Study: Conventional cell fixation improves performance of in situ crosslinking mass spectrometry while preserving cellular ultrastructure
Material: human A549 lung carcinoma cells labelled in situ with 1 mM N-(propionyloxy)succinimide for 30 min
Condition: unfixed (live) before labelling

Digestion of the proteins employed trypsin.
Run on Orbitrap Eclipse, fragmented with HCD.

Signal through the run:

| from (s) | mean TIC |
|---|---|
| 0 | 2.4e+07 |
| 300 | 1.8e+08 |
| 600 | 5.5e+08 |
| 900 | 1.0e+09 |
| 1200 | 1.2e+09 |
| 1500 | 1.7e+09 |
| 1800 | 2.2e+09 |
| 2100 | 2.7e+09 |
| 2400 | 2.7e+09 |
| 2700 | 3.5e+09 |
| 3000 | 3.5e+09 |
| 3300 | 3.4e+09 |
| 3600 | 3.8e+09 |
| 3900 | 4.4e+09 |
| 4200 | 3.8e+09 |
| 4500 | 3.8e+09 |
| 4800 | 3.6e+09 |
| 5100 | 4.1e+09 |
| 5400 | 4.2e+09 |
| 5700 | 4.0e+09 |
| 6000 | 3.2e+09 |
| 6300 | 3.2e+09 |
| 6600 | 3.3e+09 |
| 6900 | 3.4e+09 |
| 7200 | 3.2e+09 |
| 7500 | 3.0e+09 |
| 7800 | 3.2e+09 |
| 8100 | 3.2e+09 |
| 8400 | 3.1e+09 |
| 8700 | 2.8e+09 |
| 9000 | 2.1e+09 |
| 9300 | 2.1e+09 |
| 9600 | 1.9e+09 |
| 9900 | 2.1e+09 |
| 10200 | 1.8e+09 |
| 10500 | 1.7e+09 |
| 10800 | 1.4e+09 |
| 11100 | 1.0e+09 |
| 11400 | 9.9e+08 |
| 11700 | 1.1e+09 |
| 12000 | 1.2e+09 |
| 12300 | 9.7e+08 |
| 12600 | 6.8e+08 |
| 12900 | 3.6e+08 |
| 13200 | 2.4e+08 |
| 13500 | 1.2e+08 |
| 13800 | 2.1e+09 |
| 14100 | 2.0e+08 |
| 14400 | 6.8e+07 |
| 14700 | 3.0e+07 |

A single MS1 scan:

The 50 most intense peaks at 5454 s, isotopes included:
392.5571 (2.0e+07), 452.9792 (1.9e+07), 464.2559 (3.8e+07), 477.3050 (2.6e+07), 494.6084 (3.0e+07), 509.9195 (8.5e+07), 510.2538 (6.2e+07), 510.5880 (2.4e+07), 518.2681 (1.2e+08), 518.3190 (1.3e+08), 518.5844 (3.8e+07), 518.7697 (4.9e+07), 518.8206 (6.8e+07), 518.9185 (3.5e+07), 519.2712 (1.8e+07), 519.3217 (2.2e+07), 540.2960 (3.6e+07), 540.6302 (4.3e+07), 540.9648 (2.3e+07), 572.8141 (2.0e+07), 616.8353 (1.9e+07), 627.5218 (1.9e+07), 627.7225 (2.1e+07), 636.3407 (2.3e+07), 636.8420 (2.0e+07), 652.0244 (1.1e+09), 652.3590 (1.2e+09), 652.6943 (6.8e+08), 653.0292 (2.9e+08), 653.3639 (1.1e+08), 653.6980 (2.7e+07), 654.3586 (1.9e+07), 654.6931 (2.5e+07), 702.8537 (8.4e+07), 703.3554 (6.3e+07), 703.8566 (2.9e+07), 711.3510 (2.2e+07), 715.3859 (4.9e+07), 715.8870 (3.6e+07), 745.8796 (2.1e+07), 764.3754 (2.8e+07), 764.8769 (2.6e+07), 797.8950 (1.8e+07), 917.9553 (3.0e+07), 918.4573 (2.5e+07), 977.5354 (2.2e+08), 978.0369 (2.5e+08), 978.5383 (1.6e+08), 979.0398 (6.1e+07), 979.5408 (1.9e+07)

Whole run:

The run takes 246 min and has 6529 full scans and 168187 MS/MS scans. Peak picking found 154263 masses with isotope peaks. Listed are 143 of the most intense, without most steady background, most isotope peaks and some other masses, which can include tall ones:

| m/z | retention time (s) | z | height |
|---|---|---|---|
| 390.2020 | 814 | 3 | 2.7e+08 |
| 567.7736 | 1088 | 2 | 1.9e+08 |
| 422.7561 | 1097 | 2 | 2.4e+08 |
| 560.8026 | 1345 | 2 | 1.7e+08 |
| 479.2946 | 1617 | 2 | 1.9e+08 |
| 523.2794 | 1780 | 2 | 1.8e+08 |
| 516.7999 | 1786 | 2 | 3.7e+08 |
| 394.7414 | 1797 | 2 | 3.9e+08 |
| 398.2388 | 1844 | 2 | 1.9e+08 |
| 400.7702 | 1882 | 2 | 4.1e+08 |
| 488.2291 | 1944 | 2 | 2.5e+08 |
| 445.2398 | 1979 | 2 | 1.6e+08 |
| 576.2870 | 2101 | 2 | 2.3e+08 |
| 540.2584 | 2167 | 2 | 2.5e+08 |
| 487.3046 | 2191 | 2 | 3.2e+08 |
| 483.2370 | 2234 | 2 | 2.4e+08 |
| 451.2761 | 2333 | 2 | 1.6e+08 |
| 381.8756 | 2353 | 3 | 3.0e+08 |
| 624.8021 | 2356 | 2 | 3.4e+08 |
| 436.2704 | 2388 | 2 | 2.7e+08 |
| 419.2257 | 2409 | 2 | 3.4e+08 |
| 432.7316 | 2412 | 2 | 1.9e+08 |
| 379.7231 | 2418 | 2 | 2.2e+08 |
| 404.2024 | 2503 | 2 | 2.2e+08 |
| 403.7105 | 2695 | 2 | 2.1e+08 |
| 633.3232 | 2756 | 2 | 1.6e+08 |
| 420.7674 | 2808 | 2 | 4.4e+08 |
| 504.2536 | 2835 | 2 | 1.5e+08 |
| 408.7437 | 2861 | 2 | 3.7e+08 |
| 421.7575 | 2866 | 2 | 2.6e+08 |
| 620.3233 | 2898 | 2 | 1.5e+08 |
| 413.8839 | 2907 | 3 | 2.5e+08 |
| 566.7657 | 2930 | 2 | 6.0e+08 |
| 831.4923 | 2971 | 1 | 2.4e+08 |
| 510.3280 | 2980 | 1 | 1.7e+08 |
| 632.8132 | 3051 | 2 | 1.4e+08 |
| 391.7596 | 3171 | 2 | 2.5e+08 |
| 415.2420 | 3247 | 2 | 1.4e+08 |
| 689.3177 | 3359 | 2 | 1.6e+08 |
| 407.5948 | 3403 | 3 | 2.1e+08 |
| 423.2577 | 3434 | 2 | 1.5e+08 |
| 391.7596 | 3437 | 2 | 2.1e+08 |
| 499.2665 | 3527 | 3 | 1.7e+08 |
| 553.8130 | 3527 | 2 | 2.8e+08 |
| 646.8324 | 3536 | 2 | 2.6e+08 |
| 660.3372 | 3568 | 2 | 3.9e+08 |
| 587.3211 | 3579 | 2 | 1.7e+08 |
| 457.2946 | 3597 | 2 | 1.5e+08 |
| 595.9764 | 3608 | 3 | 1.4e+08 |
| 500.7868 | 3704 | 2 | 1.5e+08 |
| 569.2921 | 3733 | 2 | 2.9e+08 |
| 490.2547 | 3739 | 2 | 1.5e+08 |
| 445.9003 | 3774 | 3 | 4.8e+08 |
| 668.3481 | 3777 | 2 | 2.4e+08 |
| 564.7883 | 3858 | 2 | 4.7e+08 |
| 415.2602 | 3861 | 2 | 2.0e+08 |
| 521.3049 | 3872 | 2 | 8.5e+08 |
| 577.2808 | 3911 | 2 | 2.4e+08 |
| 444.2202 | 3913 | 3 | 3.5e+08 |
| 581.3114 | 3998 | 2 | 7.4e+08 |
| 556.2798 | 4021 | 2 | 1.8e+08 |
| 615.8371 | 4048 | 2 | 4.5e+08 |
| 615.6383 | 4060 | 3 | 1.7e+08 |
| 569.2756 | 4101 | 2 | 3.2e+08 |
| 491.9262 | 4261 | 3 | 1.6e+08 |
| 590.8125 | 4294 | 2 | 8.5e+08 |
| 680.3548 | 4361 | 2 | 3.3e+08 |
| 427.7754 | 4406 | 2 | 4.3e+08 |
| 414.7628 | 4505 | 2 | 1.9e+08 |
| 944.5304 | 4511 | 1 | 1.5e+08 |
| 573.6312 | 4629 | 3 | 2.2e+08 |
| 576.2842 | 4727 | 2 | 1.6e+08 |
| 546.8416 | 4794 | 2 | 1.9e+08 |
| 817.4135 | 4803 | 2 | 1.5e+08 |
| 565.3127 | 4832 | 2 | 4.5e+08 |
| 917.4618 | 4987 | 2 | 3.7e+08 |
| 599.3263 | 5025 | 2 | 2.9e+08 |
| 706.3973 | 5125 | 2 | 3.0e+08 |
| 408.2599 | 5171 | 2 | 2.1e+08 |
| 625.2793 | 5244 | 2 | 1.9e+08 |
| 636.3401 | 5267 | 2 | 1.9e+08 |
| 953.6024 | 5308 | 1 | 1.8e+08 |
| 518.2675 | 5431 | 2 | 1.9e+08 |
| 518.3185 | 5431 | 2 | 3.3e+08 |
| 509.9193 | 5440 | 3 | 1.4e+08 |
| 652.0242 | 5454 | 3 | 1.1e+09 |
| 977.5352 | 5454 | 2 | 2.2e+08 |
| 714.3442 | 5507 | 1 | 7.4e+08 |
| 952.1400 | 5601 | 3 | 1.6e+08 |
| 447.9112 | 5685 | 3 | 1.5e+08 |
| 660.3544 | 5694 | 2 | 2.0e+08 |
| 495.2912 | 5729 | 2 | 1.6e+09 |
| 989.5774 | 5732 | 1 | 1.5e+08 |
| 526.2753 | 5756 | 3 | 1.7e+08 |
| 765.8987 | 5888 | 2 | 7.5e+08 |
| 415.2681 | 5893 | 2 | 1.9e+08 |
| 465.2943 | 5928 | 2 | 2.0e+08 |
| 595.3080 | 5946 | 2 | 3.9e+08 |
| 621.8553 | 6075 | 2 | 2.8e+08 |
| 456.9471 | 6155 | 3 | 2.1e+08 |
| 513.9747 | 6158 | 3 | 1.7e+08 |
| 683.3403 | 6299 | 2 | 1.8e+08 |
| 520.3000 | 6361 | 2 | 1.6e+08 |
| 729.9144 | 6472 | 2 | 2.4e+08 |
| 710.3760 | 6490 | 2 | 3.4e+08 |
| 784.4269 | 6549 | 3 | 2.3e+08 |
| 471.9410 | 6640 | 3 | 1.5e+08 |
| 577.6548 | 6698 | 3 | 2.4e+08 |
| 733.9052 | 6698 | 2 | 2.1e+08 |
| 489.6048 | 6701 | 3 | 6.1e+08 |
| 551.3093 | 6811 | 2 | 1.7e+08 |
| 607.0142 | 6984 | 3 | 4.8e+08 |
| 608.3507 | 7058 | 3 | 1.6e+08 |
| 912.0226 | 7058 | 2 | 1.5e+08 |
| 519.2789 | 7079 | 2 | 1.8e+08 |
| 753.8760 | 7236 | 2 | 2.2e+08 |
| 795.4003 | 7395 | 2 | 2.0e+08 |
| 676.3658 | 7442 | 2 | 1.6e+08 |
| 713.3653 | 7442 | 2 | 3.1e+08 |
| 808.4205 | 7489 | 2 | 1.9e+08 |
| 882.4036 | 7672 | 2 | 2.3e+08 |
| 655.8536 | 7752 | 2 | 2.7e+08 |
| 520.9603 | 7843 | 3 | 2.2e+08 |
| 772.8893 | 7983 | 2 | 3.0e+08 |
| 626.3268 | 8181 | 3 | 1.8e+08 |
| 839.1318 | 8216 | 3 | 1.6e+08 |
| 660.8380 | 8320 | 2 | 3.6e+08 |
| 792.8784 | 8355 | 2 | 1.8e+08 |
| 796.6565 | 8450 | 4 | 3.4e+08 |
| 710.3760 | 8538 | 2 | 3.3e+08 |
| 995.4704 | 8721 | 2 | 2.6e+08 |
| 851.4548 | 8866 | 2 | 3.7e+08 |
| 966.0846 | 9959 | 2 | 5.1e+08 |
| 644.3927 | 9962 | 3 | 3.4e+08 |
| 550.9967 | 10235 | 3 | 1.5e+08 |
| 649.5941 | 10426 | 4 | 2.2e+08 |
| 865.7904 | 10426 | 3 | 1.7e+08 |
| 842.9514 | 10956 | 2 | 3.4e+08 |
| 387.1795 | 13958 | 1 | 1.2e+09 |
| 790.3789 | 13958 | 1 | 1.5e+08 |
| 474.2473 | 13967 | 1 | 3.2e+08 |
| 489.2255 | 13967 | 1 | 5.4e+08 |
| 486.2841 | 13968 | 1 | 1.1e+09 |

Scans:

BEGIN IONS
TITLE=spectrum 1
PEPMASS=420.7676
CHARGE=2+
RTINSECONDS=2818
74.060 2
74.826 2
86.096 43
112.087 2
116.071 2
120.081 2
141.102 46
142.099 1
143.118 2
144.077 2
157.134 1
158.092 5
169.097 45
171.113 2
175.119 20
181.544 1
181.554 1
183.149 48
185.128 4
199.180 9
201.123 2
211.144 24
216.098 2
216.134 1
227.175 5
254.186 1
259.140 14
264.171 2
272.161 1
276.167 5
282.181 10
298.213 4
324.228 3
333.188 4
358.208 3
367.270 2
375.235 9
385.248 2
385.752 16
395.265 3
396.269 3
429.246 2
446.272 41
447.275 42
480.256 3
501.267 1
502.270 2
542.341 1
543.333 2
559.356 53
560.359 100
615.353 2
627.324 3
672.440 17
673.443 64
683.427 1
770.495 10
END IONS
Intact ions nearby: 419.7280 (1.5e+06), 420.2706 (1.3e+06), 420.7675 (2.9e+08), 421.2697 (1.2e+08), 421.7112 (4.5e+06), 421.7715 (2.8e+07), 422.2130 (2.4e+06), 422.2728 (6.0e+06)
Proposed peptides:
#1 APIIAVTR (confidence 99%)
From: Pyruvate kinase PKM (PKM, P14618)
Interpreted peaks: {"imm(T)": 74.060, "imm(L/I)": 86.096, "imm(R-NH3)": 112.087, "a2": 141.102, "internal-AV-CO": 143.118, "internal-IA-CO": 157.134, "y1-NH3": 158.092, "b2": 169.097, "internal-AV": 171.113, "y1": 175.119, "internal-PI-CO": 183.149, "internal-IA": 185.128, "internal-II-CO": 199.180, "internal-VT": 201.123, "internal-PI": 211.144, "internal-II": 227.175, "a3": 254.186, "y2-NH3": 259.140, "b3-H2O": 264.171, "internal-AVT": 272.161, "y2": 276.167, "b3": 282.181, "internal-IIA": 298.213, "internal-PII": 324.228, "y3-NH3": 358.208, "a4": 367.270, "y3": 375.235, "y7^2+": 385.248, "b4": 395.265, "y4-NH3": 429.246, "y4": 446.272, "y5": 559.356, "y6": 672.440}

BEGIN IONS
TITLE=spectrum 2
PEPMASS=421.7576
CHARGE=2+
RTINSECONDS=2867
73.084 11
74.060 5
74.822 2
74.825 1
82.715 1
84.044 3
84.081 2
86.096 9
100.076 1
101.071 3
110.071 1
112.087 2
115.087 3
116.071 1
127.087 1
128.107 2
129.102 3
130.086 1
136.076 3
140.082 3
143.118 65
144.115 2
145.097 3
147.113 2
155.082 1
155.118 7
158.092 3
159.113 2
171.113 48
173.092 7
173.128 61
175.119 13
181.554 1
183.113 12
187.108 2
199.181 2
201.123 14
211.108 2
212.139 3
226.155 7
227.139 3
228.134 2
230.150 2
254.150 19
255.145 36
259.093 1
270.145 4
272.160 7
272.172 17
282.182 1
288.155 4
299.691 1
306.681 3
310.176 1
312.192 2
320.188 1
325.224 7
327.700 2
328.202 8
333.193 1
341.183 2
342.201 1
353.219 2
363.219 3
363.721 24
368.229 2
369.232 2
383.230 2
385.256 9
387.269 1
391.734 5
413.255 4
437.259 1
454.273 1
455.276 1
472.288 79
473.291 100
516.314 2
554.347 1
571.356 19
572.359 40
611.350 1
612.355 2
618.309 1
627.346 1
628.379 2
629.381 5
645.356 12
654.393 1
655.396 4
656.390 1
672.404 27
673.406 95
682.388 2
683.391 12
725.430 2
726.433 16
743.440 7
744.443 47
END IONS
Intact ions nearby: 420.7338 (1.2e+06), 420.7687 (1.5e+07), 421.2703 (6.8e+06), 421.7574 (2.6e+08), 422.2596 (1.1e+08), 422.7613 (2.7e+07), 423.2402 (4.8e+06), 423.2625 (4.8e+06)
Proposed peptides:
#1 VATVSLPR (confidence 99%)
From: Trypsin (P00761, Sus scrofa), a common contaminant
Interpreted peaks: {"imm(T)": 74.060, "imm(L/I)": 86.096, "imm(R-NH3)": 112.087, "a2": 143.118, "y1-NH3": 158.092, "b2": 171.113, "y1": 175.119, "y4-NH3^2+": 228.134, "b3-H2O": 254.150, "y2-NH3": 255.145, "internal-TVS-H2O": 270.145, "b3": 272.160, "y2": 272.172, "internal-TVS": 288.155, "y6-H2O^2+": 327.700, "b4-H2O": 353.219, "y7-H2O^2+": 363.219, "y3-NH3": 368.229, "y3": 385.256, "y4-H2O": 454.273, "y4": 472.288, "y6-H2O": 654.393, "y6": 672.404, "y7-H2O": 725.430, "y7": 743.440}

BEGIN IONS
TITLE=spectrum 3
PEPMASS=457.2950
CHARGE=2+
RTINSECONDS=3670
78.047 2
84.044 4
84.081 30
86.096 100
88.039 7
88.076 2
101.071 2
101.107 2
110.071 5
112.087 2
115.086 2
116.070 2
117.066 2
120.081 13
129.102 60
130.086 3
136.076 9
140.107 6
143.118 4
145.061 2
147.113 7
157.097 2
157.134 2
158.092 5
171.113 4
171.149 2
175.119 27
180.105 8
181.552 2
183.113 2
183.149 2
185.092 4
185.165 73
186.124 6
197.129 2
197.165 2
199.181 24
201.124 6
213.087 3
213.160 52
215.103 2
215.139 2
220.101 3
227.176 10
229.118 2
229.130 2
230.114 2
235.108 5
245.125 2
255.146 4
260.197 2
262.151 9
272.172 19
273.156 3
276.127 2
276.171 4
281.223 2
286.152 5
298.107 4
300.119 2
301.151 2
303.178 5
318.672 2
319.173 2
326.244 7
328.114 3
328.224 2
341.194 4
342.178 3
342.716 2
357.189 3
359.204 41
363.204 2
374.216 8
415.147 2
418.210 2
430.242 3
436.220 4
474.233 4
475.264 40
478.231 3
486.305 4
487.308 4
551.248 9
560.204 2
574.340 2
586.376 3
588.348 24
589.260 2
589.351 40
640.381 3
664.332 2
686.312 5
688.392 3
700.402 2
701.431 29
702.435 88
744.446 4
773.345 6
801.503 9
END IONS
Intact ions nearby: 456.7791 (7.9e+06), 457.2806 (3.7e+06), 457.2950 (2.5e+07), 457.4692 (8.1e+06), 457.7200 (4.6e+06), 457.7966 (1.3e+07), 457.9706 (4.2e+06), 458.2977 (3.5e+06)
Proposed peptides:
#1 LVIITAGAR (confidence 99%)
From: L-lactate dehydrogenase A chain (LDHA, P00338) (or a close relative)
Interpreted peaks: {"imm(L/I)": 86.096, "imm(R-NH3)": 112.087, "y1-NH3": 158.092, "y1": 175.119, "a2": 185.165, "b2": 213.160, "y2-NH3": 229.130, "internal-TAG": 230.114, "y3-NH3": 286.152, "internal-TAGA": 301.151, "y3": 303.178, "b3": 326.244, "internal-IIT": 328.224, "y4-NH3": 357.189, "y4": 374.216, "y5": 475.264, "y6": 588.348, "y7": 701.431}
Likely also present: SGKYDLDFKSPDDPSR (4+, m/z 457.47): b2 145.061, y2 262.151, b3 273.156, y3 359.204, b4 436.220, y4 474.233, b5 551.248, y5 589.260, b6 664.332, y6 686.312, y7 773.345

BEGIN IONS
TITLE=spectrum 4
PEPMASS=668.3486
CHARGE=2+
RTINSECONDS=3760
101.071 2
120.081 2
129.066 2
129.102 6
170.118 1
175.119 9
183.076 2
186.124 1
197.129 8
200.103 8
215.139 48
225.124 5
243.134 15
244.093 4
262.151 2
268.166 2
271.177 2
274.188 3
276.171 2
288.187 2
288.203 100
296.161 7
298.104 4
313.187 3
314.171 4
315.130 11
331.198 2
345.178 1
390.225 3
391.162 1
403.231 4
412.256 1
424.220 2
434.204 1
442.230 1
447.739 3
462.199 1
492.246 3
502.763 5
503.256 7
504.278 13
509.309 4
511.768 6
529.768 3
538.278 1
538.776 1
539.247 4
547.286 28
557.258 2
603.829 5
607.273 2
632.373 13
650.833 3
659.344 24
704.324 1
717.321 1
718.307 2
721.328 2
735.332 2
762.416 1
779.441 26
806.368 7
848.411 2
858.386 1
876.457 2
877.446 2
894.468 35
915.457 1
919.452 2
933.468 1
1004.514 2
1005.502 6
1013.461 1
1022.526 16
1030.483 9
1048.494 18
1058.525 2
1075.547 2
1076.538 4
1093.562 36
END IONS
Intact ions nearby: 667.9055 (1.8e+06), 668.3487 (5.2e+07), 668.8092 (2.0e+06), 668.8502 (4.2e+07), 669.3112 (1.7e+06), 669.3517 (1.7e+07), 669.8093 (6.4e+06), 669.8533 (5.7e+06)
Proposed peptides:
#1 EIAQDFKTDLR (confidence 99%)
From: Histone H3.2 (H3C15, Q71DI3) (or a close relative)
Interpreted peaks: {"imm(Q)": 101.071, "imm(F)": 120.081, "y1": 175.119, "internal-AQ": 200.103, "a2": 215.139, "b2-H2O": 225.124, "b2": 243.134, "internal-QD": 244.093, "y2-NH3": 271.177, "internal-FK": 276.171, "y2": 288.203, "b3-H2O": 296.161, "internal-IAQ": 313.187, "b3": 314.171, "internal-AQD": 315.130, "internal-KTD": 345.178, "y6^2+": 390.225, "internal-QDF": 391.162, "y3": 403.231, "b4-H2O": 424.220, "b4": 442.230, "y7^2+": 447.739, "internal-AQDF": 462.199, "internal-DFKT": 492.246, "y8-H2O^2+": 502.763, "y8-NH3^2+": 503.256, "y4": 504.278, "y8^2+": 511.768, "y9-H2O^2+": 538.278, "y9-NH3^2+": 538.776, "b5-H2O": 539.247, "y9^2+": 547.286, "b5": 557.258, "y10^2+": 603.829, "y5": 632.373, "precursor-H2O^2+": 659.344, "b6": 704.324, "y6-NH3": 762.416, "y6": 779.441, "y7-H2O": 876.457, "y7-NH3": 877.446, "y7": 894.468, "b8-H2O": 915.457, "b8": 933.468, "y8-H2O": 1004.514, "y8-NH3": 1005.502, "y8": 1022.526, "b9-H2O": 1030.483, "b9": 1048.494, "y9-H2O": 1075.547, "y9-NH3": 1076.538, "y9": 1093.562}

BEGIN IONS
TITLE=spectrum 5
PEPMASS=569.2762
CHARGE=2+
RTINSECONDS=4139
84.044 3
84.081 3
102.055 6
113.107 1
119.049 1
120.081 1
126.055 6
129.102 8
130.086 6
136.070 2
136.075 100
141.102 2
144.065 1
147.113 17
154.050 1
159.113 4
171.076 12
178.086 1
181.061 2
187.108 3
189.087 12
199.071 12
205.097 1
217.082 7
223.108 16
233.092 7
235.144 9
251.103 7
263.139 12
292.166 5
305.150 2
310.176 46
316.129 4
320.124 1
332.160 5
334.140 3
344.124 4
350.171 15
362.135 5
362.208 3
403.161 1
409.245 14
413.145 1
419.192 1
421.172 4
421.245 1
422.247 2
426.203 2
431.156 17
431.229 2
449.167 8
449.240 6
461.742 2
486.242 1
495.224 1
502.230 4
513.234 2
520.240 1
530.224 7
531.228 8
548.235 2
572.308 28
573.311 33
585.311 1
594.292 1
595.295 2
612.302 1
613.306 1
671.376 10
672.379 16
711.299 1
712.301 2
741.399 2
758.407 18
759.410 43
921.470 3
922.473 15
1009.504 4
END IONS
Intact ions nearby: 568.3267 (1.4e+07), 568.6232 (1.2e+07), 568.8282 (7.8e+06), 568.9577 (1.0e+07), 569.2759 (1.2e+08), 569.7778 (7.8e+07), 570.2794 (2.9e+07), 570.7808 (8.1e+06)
Proposed peptides:
#1 ESYSVYVYK (confidence 99%)
From: Histone H2B type 1-H (H2BC9, Q93079) (or a close relative)
Interpreted peaks: {"imm(E-H2O)": 84.044, "imm(K-NH3)": 84.081, "a1": 102.055, "y1-H2O": 129.102, "y1-NH3": 130.086, "imm(Y)": 136.075, "y1": 147.113, "internal-SV-CO": 159.113, "internal-SV": 187.108, "a2": 189.087, "b2-H2O": 199.071, "b2": 217.082, "internal-SY-CO": 223.108, "internal-SY-H2O": 233.092, "internal-VY-CO": 235.144, "internal-SY": 251.103, "internal-VY": 263.139, "y2-H2O": 292.166, "y2": 310.176, "internal-YSV-H2O": 332.160, "internal-YSV": 350.171, "b3-H2O": 362.135, "internal-VYV": 362.208, "y3": 409.245, "internal-YVY": 426.203, "b4-H2O": 449.167, "internal-SVYV": 449.240, "internal-YSVY": 513.234, "b5-H2O": 548.235, "y4": 572.308, "y5": 671.376, "b6-H2O": 711.299, "y6": 758.407, "y7": 921.470}

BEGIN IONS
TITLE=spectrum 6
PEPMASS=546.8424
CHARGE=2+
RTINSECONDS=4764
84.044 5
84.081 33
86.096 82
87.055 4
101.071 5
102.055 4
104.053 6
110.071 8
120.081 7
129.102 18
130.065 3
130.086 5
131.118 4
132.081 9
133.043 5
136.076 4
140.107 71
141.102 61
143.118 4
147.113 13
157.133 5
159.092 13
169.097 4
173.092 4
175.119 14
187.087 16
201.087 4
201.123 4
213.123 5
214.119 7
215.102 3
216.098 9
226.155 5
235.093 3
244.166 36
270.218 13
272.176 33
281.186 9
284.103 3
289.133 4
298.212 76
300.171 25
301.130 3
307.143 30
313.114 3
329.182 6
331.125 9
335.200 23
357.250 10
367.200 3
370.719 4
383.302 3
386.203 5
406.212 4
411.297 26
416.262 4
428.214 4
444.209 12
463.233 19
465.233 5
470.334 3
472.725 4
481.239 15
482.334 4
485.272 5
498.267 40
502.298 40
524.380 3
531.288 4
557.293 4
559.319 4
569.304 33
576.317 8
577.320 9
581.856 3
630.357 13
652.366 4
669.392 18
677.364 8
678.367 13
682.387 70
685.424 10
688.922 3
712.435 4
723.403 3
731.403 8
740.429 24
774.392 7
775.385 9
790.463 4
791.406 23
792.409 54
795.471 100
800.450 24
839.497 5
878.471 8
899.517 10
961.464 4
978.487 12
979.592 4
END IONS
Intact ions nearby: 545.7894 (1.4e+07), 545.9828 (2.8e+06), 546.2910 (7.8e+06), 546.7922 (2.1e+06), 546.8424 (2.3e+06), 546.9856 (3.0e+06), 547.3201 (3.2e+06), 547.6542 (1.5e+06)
Proposed peptides:
#1 IK[Propionyl]IIAPPER (confidence 90%)
From: Actin, cytoplasmic 2 (ACTG1, P63261) (or a close relative)
Interpreted peaks: {"imm(E-H2O)": 84.044, "imm(L/I)": 86.096, "imm(E)": 102.055, "y1": 175.119, "a2": 270.218, "b2-NH3": 281.186, "b2": 298.212, "a3": 383.302, "b3": 411.297, "y4-NH3": 481.239, "internal-K[Propionyl]IIA": 482.334, "y4": 498.267, "b4": 524.380, "y5": 569.304, "y6": 682.387, "y7": 795.471, "y8": 979.592}

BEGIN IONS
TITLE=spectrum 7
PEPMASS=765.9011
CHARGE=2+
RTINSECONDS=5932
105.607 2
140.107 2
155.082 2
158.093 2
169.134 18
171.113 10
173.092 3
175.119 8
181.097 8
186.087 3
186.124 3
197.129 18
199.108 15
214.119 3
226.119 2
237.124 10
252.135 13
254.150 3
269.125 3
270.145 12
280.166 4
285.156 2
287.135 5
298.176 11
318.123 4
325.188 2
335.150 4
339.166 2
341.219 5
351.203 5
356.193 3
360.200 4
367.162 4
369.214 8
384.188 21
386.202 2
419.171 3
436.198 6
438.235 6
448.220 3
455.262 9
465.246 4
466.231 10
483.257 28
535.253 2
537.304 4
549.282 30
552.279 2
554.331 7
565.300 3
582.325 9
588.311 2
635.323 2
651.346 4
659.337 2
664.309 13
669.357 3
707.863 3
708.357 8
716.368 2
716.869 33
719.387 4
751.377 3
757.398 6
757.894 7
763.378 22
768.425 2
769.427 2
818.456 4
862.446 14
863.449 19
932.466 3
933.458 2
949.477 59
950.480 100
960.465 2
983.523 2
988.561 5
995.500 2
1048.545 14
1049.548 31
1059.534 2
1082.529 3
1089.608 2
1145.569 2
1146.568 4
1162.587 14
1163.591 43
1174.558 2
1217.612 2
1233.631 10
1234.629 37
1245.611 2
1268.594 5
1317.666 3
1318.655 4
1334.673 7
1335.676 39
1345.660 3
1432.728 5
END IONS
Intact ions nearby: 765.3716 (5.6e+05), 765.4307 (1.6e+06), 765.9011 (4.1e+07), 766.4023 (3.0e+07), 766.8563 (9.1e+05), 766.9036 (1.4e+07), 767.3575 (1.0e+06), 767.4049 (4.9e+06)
Proposed peptides:
#1 VPTANVSVVDLTC[Carbamidomethyl]R (confidence 99%)
From: Glyceraldehyde-3-phosphate dehydrogenase (GAPDH, P04406)
Interpreted peaks: {"y1-NH3": 158.093, "a2": 169.134, "y1": 175.119, "b2": 197.129, "internal-PTA-H2O": 252.135, "internal-TAN-H2O": 269.125, "internal-PTA": 270.145, "b3-H2O": 280.166, "internal-ANV": 285.156, "internal-TAN": 287.135, "b3": 298.176, "y2-NH3": 318.123, "y2": 335.150, "a4": 341.219, "b4-H2O": 351.203, "b4": 369.214, "internal-PTAN": 384.188, "internal-TANV": 386.202, "y3-NH3": 419.171, "y3": 436.198, "a5": 455.262, "b5-H2O": 465.246, "b5-NH3": 466.231, "b5": 483.257, "y4": 549.282, "a6": 554.331, "b6-NH3": 565.300, "b6": 582.325, "b7-H2O": 651.346, "y5": 664.309, "b7": 669.357, "y13^2+": 716.368, "y6": 763.378, "b8": 768.425, "y7": 862.446, "y8": 949.477, "y9": 1048.545, "y10-NH3": 1145.569, "y10": 1162.587, "y11": 1233.631, "y12": 1334.673}

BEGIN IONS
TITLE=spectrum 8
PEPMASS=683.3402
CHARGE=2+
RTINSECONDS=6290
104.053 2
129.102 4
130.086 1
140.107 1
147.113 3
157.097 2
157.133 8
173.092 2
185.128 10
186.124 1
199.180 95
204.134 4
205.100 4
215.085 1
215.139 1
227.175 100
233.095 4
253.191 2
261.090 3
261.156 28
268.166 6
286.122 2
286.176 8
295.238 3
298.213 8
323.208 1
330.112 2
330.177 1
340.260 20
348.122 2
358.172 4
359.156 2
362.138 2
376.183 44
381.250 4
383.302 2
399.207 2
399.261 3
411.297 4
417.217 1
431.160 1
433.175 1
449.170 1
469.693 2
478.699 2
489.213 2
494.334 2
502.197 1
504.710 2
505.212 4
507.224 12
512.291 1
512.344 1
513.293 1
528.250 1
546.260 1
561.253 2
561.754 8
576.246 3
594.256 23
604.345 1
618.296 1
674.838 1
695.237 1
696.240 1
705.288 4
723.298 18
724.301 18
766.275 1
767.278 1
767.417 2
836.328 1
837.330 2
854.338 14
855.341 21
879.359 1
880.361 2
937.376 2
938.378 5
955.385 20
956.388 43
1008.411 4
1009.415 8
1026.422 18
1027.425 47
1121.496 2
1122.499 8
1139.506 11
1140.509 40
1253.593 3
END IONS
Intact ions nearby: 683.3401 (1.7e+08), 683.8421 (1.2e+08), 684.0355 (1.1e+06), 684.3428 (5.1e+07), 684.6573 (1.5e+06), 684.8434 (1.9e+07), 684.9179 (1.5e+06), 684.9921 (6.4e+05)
Proposed peptides:
#1 LLLATMESMN[Deamidated]GGK (confidence 99%)
From: Aldehyde dehydrogenase 1A1 (ALDH1A1, P00352)
Interpreted peaks: {"imm(M)": 104.053, "y1-H2O": 129.102, "y1-NH3": 130.086, "y1": 147.113, "internal-LA-CO": 157.133, "internal-AT": 173.092, "internal-LA": 185.128, "y2-H2O": 186.124, "a2": 199.180, "y2": 204.134, "internal-TM-CO": 205.100, "internal-TM-H2O": 215.085, "b2": 227.175, "internal-TM": 233.095, "internal-ME": 261.090, "y3": 261.156, "internal-LAT-H2O": 268.166, "internal-LAT": 286.176, "internal-LLA": 298.213, "internal-MES-H2O": 330.112, "b3": 340.260, "internal-MES": 348.122, "y4-H2O": 358.172, "y4-NH3": 359.156, "internal-TME": 362.138, "y4": 376.183, "a4": 383.302, "internal-LLAT": 399.261, "b4": 411.297, "internal-LATM": 417.217, "internal-ATME": 433.175, "internal-TMES": 449.170, "b5-H2O": 494.334, "y10-H2O^2+": 504.710, "y5": 507.224, "b5": 512.344, "y11-H2O^2+": 561.253, "y6-H2O": 576.246, "y6": 594.256, "y7-H2O": 705.288, "y7": 723.298, "y8-H2O": 836.328, "y8": 854.338, "y9-H2O": 937.376, "y9": 955.385, "y10-H2O": 1008.411, "y10": 1026.422, "y11-H2O": 1121.496, "y11": 1139.506}

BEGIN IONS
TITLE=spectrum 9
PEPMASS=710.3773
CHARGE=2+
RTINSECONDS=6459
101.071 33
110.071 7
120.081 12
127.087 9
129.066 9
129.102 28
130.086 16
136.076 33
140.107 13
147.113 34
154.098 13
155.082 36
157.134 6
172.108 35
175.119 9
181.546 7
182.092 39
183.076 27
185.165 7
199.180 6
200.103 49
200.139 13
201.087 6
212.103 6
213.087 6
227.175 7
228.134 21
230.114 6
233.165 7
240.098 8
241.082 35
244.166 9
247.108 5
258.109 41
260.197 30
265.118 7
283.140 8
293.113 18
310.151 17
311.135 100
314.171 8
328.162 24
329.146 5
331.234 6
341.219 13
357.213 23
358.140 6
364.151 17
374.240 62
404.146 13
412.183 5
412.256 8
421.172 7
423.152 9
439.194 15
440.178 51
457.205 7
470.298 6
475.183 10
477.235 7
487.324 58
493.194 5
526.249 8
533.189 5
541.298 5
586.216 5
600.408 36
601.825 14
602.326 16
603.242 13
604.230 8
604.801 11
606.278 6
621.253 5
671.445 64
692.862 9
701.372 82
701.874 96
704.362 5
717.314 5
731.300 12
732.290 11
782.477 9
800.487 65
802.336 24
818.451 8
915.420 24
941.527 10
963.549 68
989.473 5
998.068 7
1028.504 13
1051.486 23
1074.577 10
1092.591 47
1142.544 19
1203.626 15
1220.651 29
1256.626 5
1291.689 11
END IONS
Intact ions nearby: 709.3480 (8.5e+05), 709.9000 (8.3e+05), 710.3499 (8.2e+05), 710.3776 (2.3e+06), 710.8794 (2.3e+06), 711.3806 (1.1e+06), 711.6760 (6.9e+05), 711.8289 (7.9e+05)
Proposed peptides:
#1 QAQEYEALLNIK (confidence 99%)
From: Keratin, type I cytoskeletal 18 (KRT18, P05783) (or a close relative)
Interpreted peaks: {"a1": 101.071, "y1-H2O": 129.102, "y1-NH3": 130.086, "imm(Y)": 136.076, "y1": 147.113, "a2": 172.108, "b2-H2O": 182.092, "b2-NH3": 183.076, "internal-LL-CO": 199.180, "b2": 200.103, "internal-LN-CO": 200.139, "internal-EA": 201.087, "internal-LL": 227.175, "internal-LN": 228.134, "internal-QE-CO": 230.114, "internal-QE-H2O": 240.098, "internal-QE": 258.109, "y2": 260.197, "internal-EY-CO": 265.118, "internal-EY": 293.113, "b3-H2O": 310.151, "b3-NH3": 311.135, "internal-EAL": 314.171, "b3": 328.162, "internal-AQE": 329.146, "internal-LLN": 341.219, "y3-NH3": 357.213, "internal-YEA": 364.151, "y3": 374.240, "internal-ALLN": 412.256, "internal-QEY": 421.172, "b4-H2O": 439.194, "b4-NH3": 440.178, "b4": 457.205, "y4-NH3": 470.298, "internal-YEAL": 477.235, "y4": 487.324, "internal-EYEA": 493.194, "y5": 600.408, "y10-H2O^2+": 601.825, "y10-H2O^2+ 13C": 602.326, "b5-NH3": 603.242, "y6": 671.445, "precursor-H2O^2+": 701.372, "precursor-H2O^2+ 13C": 701.874, "b6-H2O": 731.300, "b6-NH3": 732.290, "y7-H2O": 782.477, "y7": 800.487, "b7-H2O": 802.336, "b8-H2O": 915.420, "y8": 963.549, "b9-H2O": 1028.504, "y9-H2O": 1074.577, "y9": 1092.591, "b10-H2O": 1142.544, "y10-NH3": 1203.626, "y10": 1220.651, "b11-NH3": 1256.626, "y11": 1291.689}

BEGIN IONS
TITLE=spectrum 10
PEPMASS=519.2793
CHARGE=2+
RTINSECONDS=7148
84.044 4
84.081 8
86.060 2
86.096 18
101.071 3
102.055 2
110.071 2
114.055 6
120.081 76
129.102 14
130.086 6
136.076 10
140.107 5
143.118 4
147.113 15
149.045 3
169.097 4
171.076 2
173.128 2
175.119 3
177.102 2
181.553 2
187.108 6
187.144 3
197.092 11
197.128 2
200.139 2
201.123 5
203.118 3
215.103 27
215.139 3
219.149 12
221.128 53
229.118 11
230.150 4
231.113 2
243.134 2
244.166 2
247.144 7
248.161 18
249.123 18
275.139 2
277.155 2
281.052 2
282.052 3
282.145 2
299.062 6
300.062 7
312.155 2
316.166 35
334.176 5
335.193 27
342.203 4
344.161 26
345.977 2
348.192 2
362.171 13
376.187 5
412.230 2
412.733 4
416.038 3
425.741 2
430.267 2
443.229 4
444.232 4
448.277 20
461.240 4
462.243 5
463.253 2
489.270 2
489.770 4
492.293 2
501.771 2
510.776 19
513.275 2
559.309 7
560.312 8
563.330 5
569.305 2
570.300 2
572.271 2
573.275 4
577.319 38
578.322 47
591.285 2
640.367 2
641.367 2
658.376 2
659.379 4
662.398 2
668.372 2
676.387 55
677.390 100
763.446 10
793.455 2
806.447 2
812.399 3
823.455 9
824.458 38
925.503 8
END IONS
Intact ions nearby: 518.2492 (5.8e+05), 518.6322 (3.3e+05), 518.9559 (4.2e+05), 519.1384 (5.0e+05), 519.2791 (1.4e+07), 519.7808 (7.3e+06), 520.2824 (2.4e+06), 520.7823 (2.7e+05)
Proposed peptides:
#1 [Acetyl]-ATFVELSTK (confidence 99%)
From: Aldo-keto reductase family 1 member B10 (AKR1B10, O60218) (or a close relative)
Interpreted peaks: {"imm(E-H2O)": 84.044, "imm(K-NH3)": 84.081, "a1": 86.060, "imm(L/I)": 86.096, "imm(E)": 102.055, "b1": 114.055, "imm(F)": 120.081, "y1-H2O": 129.102, "y1-NH3": 130.086, "y1": 147.113, "internal-LS-CO": 173.128, "a2": 187.108, "b2-H2O": 197.092, "internal-LS": 201.123, "b2": 215.103, "internal-EL-CO": 215.139, "internal-FV-CO": 219.149, "internal-TF-CO": 221.128, "internal-VE": 229.118, "y2-H2O": 230.150, "internal-TF-H2O": 231.113, "internal-EL": 243.134, "internal-FV": 247.144, "y2": 248.161, "internal-TF": 249.123, "a3": 334.176, "y3": 335.193, "internal-VEL": 342.203, "b3-H2O": 344.161, "internal-TFV": 348.192, "b3": 362.171, "internal-FVE": 376.187, "y7^2+": 412.230, "y4-H2O": 430.267, "b4-H2O": 443.229, "y4": 448.277, "b4": 461.240, "internal-FVEL": 489.270, "y5-H2O": 559.309, "b5-H2O": 572.271, "y5": 577.319, "y6-H2O": 658.376, "y6": 676.387, "y7": 823.455}

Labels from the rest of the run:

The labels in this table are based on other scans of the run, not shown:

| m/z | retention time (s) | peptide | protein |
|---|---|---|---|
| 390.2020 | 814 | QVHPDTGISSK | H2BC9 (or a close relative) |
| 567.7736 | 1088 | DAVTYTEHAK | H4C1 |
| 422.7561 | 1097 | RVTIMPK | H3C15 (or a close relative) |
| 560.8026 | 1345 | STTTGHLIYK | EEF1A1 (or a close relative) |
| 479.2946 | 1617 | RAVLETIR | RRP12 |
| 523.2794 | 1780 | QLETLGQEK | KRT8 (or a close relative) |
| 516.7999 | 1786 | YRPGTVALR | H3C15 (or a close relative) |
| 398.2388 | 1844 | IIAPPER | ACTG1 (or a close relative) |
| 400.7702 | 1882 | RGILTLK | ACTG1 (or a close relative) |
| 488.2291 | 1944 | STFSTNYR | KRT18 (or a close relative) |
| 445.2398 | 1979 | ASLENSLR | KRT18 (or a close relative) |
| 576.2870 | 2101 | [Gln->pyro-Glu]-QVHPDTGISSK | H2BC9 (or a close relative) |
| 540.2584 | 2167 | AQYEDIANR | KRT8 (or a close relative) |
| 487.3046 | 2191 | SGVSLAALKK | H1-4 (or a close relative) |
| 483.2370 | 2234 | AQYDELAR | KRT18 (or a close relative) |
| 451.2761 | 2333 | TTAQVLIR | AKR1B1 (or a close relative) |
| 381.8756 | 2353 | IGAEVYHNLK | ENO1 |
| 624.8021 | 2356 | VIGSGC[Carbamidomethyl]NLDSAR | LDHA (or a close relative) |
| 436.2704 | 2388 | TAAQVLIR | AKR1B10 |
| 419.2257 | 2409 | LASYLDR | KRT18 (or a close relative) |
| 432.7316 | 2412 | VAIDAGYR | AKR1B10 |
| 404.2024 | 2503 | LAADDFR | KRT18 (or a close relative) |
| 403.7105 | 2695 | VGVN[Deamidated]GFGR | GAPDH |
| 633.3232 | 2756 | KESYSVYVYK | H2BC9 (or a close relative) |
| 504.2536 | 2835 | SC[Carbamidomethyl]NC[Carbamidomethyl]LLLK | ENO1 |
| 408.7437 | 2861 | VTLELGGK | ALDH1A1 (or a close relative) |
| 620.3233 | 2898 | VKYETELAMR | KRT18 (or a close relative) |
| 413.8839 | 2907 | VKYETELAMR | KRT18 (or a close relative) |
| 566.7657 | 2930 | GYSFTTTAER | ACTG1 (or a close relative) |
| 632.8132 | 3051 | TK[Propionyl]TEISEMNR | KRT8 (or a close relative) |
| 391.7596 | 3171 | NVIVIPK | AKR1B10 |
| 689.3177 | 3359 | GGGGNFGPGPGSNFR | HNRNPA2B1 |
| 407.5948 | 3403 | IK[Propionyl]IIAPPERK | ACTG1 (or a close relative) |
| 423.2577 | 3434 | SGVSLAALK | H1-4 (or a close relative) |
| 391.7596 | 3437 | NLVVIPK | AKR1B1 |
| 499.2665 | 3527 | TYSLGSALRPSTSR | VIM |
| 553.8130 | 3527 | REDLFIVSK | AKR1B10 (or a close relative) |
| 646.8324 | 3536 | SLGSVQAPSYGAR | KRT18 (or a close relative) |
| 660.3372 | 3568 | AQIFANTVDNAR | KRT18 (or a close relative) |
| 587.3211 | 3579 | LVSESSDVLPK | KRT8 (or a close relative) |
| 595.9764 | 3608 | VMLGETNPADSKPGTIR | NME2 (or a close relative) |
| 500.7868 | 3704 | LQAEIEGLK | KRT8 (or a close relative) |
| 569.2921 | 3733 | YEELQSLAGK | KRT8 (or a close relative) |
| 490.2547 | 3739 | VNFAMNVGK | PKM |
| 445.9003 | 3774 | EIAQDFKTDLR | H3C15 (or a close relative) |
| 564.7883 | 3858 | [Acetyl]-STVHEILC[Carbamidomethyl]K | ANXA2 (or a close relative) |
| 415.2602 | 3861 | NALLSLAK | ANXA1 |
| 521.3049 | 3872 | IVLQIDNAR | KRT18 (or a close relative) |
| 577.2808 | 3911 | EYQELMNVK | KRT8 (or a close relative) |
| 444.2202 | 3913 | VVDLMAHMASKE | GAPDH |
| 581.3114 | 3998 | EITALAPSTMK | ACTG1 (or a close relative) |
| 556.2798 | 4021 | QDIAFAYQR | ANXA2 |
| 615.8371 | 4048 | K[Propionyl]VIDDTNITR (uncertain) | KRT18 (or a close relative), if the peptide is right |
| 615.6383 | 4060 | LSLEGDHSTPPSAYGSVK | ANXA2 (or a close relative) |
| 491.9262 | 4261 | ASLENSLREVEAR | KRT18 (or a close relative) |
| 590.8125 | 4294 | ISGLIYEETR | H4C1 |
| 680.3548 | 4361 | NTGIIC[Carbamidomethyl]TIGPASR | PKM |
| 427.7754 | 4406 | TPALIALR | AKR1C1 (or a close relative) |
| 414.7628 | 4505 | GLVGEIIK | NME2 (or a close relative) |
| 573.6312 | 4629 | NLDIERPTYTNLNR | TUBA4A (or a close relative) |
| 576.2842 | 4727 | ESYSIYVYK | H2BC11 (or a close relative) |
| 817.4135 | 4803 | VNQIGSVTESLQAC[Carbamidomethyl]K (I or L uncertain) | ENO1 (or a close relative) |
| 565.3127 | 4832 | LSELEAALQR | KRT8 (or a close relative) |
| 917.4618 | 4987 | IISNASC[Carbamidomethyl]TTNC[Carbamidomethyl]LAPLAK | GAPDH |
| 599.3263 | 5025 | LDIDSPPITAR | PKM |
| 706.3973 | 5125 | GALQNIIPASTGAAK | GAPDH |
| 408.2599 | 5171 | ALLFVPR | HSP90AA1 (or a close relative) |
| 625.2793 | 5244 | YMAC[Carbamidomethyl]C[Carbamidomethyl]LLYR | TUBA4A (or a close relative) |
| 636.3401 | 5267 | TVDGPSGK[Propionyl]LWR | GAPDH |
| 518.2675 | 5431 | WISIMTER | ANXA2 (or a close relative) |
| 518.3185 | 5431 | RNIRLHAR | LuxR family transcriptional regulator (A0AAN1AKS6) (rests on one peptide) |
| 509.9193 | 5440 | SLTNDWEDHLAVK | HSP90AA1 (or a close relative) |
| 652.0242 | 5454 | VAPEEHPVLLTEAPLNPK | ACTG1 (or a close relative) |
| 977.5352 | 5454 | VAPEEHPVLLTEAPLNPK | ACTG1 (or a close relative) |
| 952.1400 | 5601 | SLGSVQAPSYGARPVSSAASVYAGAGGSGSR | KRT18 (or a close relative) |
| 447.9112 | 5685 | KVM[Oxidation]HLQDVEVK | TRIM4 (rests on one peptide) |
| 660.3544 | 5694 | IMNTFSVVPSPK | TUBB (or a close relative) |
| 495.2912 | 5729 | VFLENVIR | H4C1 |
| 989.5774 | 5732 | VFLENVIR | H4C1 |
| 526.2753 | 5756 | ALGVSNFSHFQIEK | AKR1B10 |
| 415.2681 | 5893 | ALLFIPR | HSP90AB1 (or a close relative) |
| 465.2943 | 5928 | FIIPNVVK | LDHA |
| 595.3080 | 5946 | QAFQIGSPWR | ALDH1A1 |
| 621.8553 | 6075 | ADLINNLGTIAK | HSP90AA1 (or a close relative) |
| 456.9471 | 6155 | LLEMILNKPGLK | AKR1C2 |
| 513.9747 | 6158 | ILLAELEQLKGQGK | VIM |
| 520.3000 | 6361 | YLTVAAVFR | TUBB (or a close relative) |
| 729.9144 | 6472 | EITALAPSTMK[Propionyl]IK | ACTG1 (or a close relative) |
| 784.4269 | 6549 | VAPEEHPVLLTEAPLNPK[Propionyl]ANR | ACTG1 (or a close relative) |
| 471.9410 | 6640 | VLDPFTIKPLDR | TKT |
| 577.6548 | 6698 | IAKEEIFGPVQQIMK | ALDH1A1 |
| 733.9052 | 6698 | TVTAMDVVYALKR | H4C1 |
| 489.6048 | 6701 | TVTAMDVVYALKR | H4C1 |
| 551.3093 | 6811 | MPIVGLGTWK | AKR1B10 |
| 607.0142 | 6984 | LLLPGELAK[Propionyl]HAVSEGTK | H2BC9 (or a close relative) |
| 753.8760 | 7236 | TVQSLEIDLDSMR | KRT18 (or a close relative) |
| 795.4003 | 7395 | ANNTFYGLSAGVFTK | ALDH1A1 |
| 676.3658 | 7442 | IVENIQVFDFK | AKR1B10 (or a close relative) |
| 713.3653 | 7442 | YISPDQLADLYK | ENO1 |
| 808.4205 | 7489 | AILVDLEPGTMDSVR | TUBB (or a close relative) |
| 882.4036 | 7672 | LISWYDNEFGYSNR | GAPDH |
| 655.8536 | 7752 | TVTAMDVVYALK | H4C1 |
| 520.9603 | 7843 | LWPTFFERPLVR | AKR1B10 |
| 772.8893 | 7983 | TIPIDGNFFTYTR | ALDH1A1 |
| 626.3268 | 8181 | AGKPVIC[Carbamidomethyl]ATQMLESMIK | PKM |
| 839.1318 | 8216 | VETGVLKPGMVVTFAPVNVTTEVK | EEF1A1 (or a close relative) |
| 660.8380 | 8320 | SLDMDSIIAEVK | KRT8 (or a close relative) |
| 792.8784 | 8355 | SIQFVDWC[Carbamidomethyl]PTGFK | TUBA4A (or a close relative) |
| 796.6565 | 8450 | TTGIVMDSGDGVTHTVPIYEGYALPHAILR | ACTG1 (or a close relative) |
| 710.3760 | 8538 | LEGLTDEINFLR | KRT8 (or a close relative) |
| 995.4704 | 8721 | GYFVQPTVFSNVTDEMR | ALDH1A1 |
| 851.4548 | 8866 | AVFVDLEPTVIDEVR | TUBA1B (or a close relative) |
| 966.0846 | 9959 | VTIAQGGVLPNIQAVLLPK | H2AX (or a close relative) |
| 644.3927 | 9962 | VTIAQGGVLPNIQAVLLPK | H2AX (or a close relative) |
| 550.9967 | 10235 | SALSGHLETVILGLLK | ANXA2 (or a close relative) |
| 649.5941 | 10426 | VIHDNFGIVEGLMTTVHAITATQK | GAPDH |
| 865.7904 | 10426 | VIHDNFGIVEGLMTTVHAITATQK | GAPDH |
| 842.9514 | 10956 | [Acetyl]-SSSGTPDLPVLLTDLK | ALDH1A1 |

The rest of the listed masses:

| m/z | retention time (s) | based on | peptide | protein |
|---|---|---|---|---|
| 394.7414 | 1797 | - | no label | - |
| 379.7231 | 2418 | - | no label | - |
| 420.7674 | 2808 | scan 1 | APIIAVTR | PKM |
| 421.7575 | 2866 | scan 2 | VATVSLPR | Trypsin (P00761) of Sus scrofa, a contaminant |
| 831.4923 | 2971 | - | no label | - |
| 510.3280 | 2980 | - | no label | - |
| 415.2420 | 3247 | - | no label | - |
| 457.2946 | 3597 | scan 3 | LVIITAGAR | LDHA (or a close relative) |
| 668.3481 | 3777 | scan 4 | EIAQDFKTDLR | H3C15 (or a close relative) |
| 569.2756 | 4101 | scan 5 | ESYSVYVYK | H2BC9 (or a close relative) |
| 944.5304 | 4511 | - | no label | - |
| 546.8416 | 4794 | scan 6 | IK[Propionyl]IIAPPER | ACTG1 (or a close relative) |
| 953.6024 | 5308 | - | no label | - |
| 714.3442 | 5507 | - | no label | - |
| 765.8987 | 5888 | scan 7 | VPTANVSVVDLTC[Carbamidomethyl]R | GAPDH |
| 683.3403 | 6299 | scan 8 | LLLATMESMN[Deamidated]GGK | ALDH1A1 |
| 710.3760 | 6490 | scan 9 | QAQEYEALLNIK | KRT18 (or a close relative) |
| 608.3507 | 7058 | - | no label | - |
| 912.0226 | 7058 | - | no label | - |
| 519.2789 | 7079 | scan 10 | [Acetyl]-ATFVELSTK | AKR1B10 (or a close relative) |
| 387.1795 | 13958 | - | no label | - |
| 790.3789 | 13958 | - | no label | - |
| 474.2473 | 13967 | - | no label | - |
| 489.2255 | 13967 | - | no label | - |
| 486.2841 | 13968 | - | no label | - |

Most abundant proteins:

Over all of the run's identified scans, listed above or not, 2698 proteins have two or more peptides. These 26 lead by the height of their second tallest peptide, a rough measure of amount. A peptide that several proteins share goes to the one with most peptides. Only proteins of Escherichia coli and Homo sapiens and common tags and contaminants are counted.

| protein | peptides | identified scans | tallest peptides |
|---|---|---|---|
| Histone H4 (H4C1, P62805) | 28 | 443 | 1.6e+09 1.3e+09 8.5e+08 |
| Actin, cytoplasmic 2 (ACTG1, P63261) | 62 | 1876 | 1.1e+09 1.1e+09 7.4e+08 |
| Histone H2AX (H2AX, P16104) | 22 | 234 | 2.0e+09 5.1e+08 5.1e+08 |
| Histone H3.2 (H3C15, Q71DI3) | 21 | 367 | 9.5e+08 4.8e+08 3.7e+08 |
| Histone H2B type 1-H (H2BC9, Q93079) (or a close relative) | 28 | 315 | 2.2e+09 4.8e+08 4.1e+08 |
| Keratin, type I cytoskeletal 18 (KRT18, P05783) | 73 | 1238 | 8.5e+08 4.5e+08 3.9e+08 |
| Aldehyde dehydrogenase 1A1 (ALDH1A1, P00352) | 78 | 1502 | 3.9e+08 3.7e+08 3.4e+08 |
| Glyceraldehyde-3-phosphate dehydrogenase (GAPDH, P04406) | 65 | 1428 | 7.5e+08 3.7e+08 3.5e+08 |
| Keratin, type II cytoskeletal 8 (KRT8, P05787) | 79 | 1472 | 4.5e+08 3.6e+08 3.6e+08 |
| Pyruvate kinase PKM (PKM, P14618) | 75 | 1149 | 4.4e+08 3.3e+08 3.3e+08 |
| Alpha-enolase (ENO1, P06733) | 68 | 1133 | 3.1e+08 3.0e+08 1.5e+08 |
| Heat shock protein HSP 90-alpha (HSP90AA1, P07900) | 90 | 678 | 3.8e+08 2.8e+08 2.1e+08 |
| Aldo-keto reductase family 1 member B10 (AKR1B10, O60218) | 46 | 464 | 2.8e+08 2.7e+08 2.5e+08 |
| Tubulin beta chain (TUBB, P07437) | 43 | 848 | 3.6e+08 2.4e+08 2.0e+08 |
| Annexin A2 (ANXA2, P07355) | 71 | 699 | 4.7e+08 2.3e+08 1.9e+08 |
| Elongation factor 1-alpha 1 (EEF1A1, P68104) (or a close relative) | 59 | 945 | 5.9e+08 2.2e+08 1.7e+08 |
| L-lactate dehydrogenase A chain (LDHA, P00338) | 42 | 461 | 3.4e+08 2.0e+08 1.5e+08 |
| Tubulin alpha-4A chain (TUBA4A, P68366) | 40 | 577 | 2.2e+08 1.9e+08 1.9e+08 |
| Vimentin (VIM, P08670) | 85 | 953 | 2.5e+08 1.7e+08 1.7e+08 |
| Aldo-keto reductase family 1 member B1 (AKR1B1, P15121) | 38 | 265 | 2.1e+08 1.6e+08 1.2e+08 |
| Histone H1.4 (H1-4, P10412) | 47 | 199 | 3.2e+08 1.5e+08 1.5e+08 |
| Heat shock cognate 71 kDa protein (HSPA8, P11142) | 65 | 578 | 1.7e+08 1.4e+08 1.2e+08 |
| Annexin A1 (ANXA1, P04083) | 53 | 491 | 2.0e+08 1.4e+08 1.0e+08 |
| Isoform 3 of Nucleoside diphosphate kinase B (NME2, P22392-2) (or a close relative) | 26 | 198 | 1.9e+08 1.4e+08 1.3e+08 |
| Aldo-keto reductase family 1 member C1 (AKR1C1, Q04828) | 54 | 397 | 4.3e+08 1.3e+08 1.1e+08 |
| Transketolase (TKT, P29401) | 71 | 678 | 1.5e+08 1.2e+08 1.2e+08 |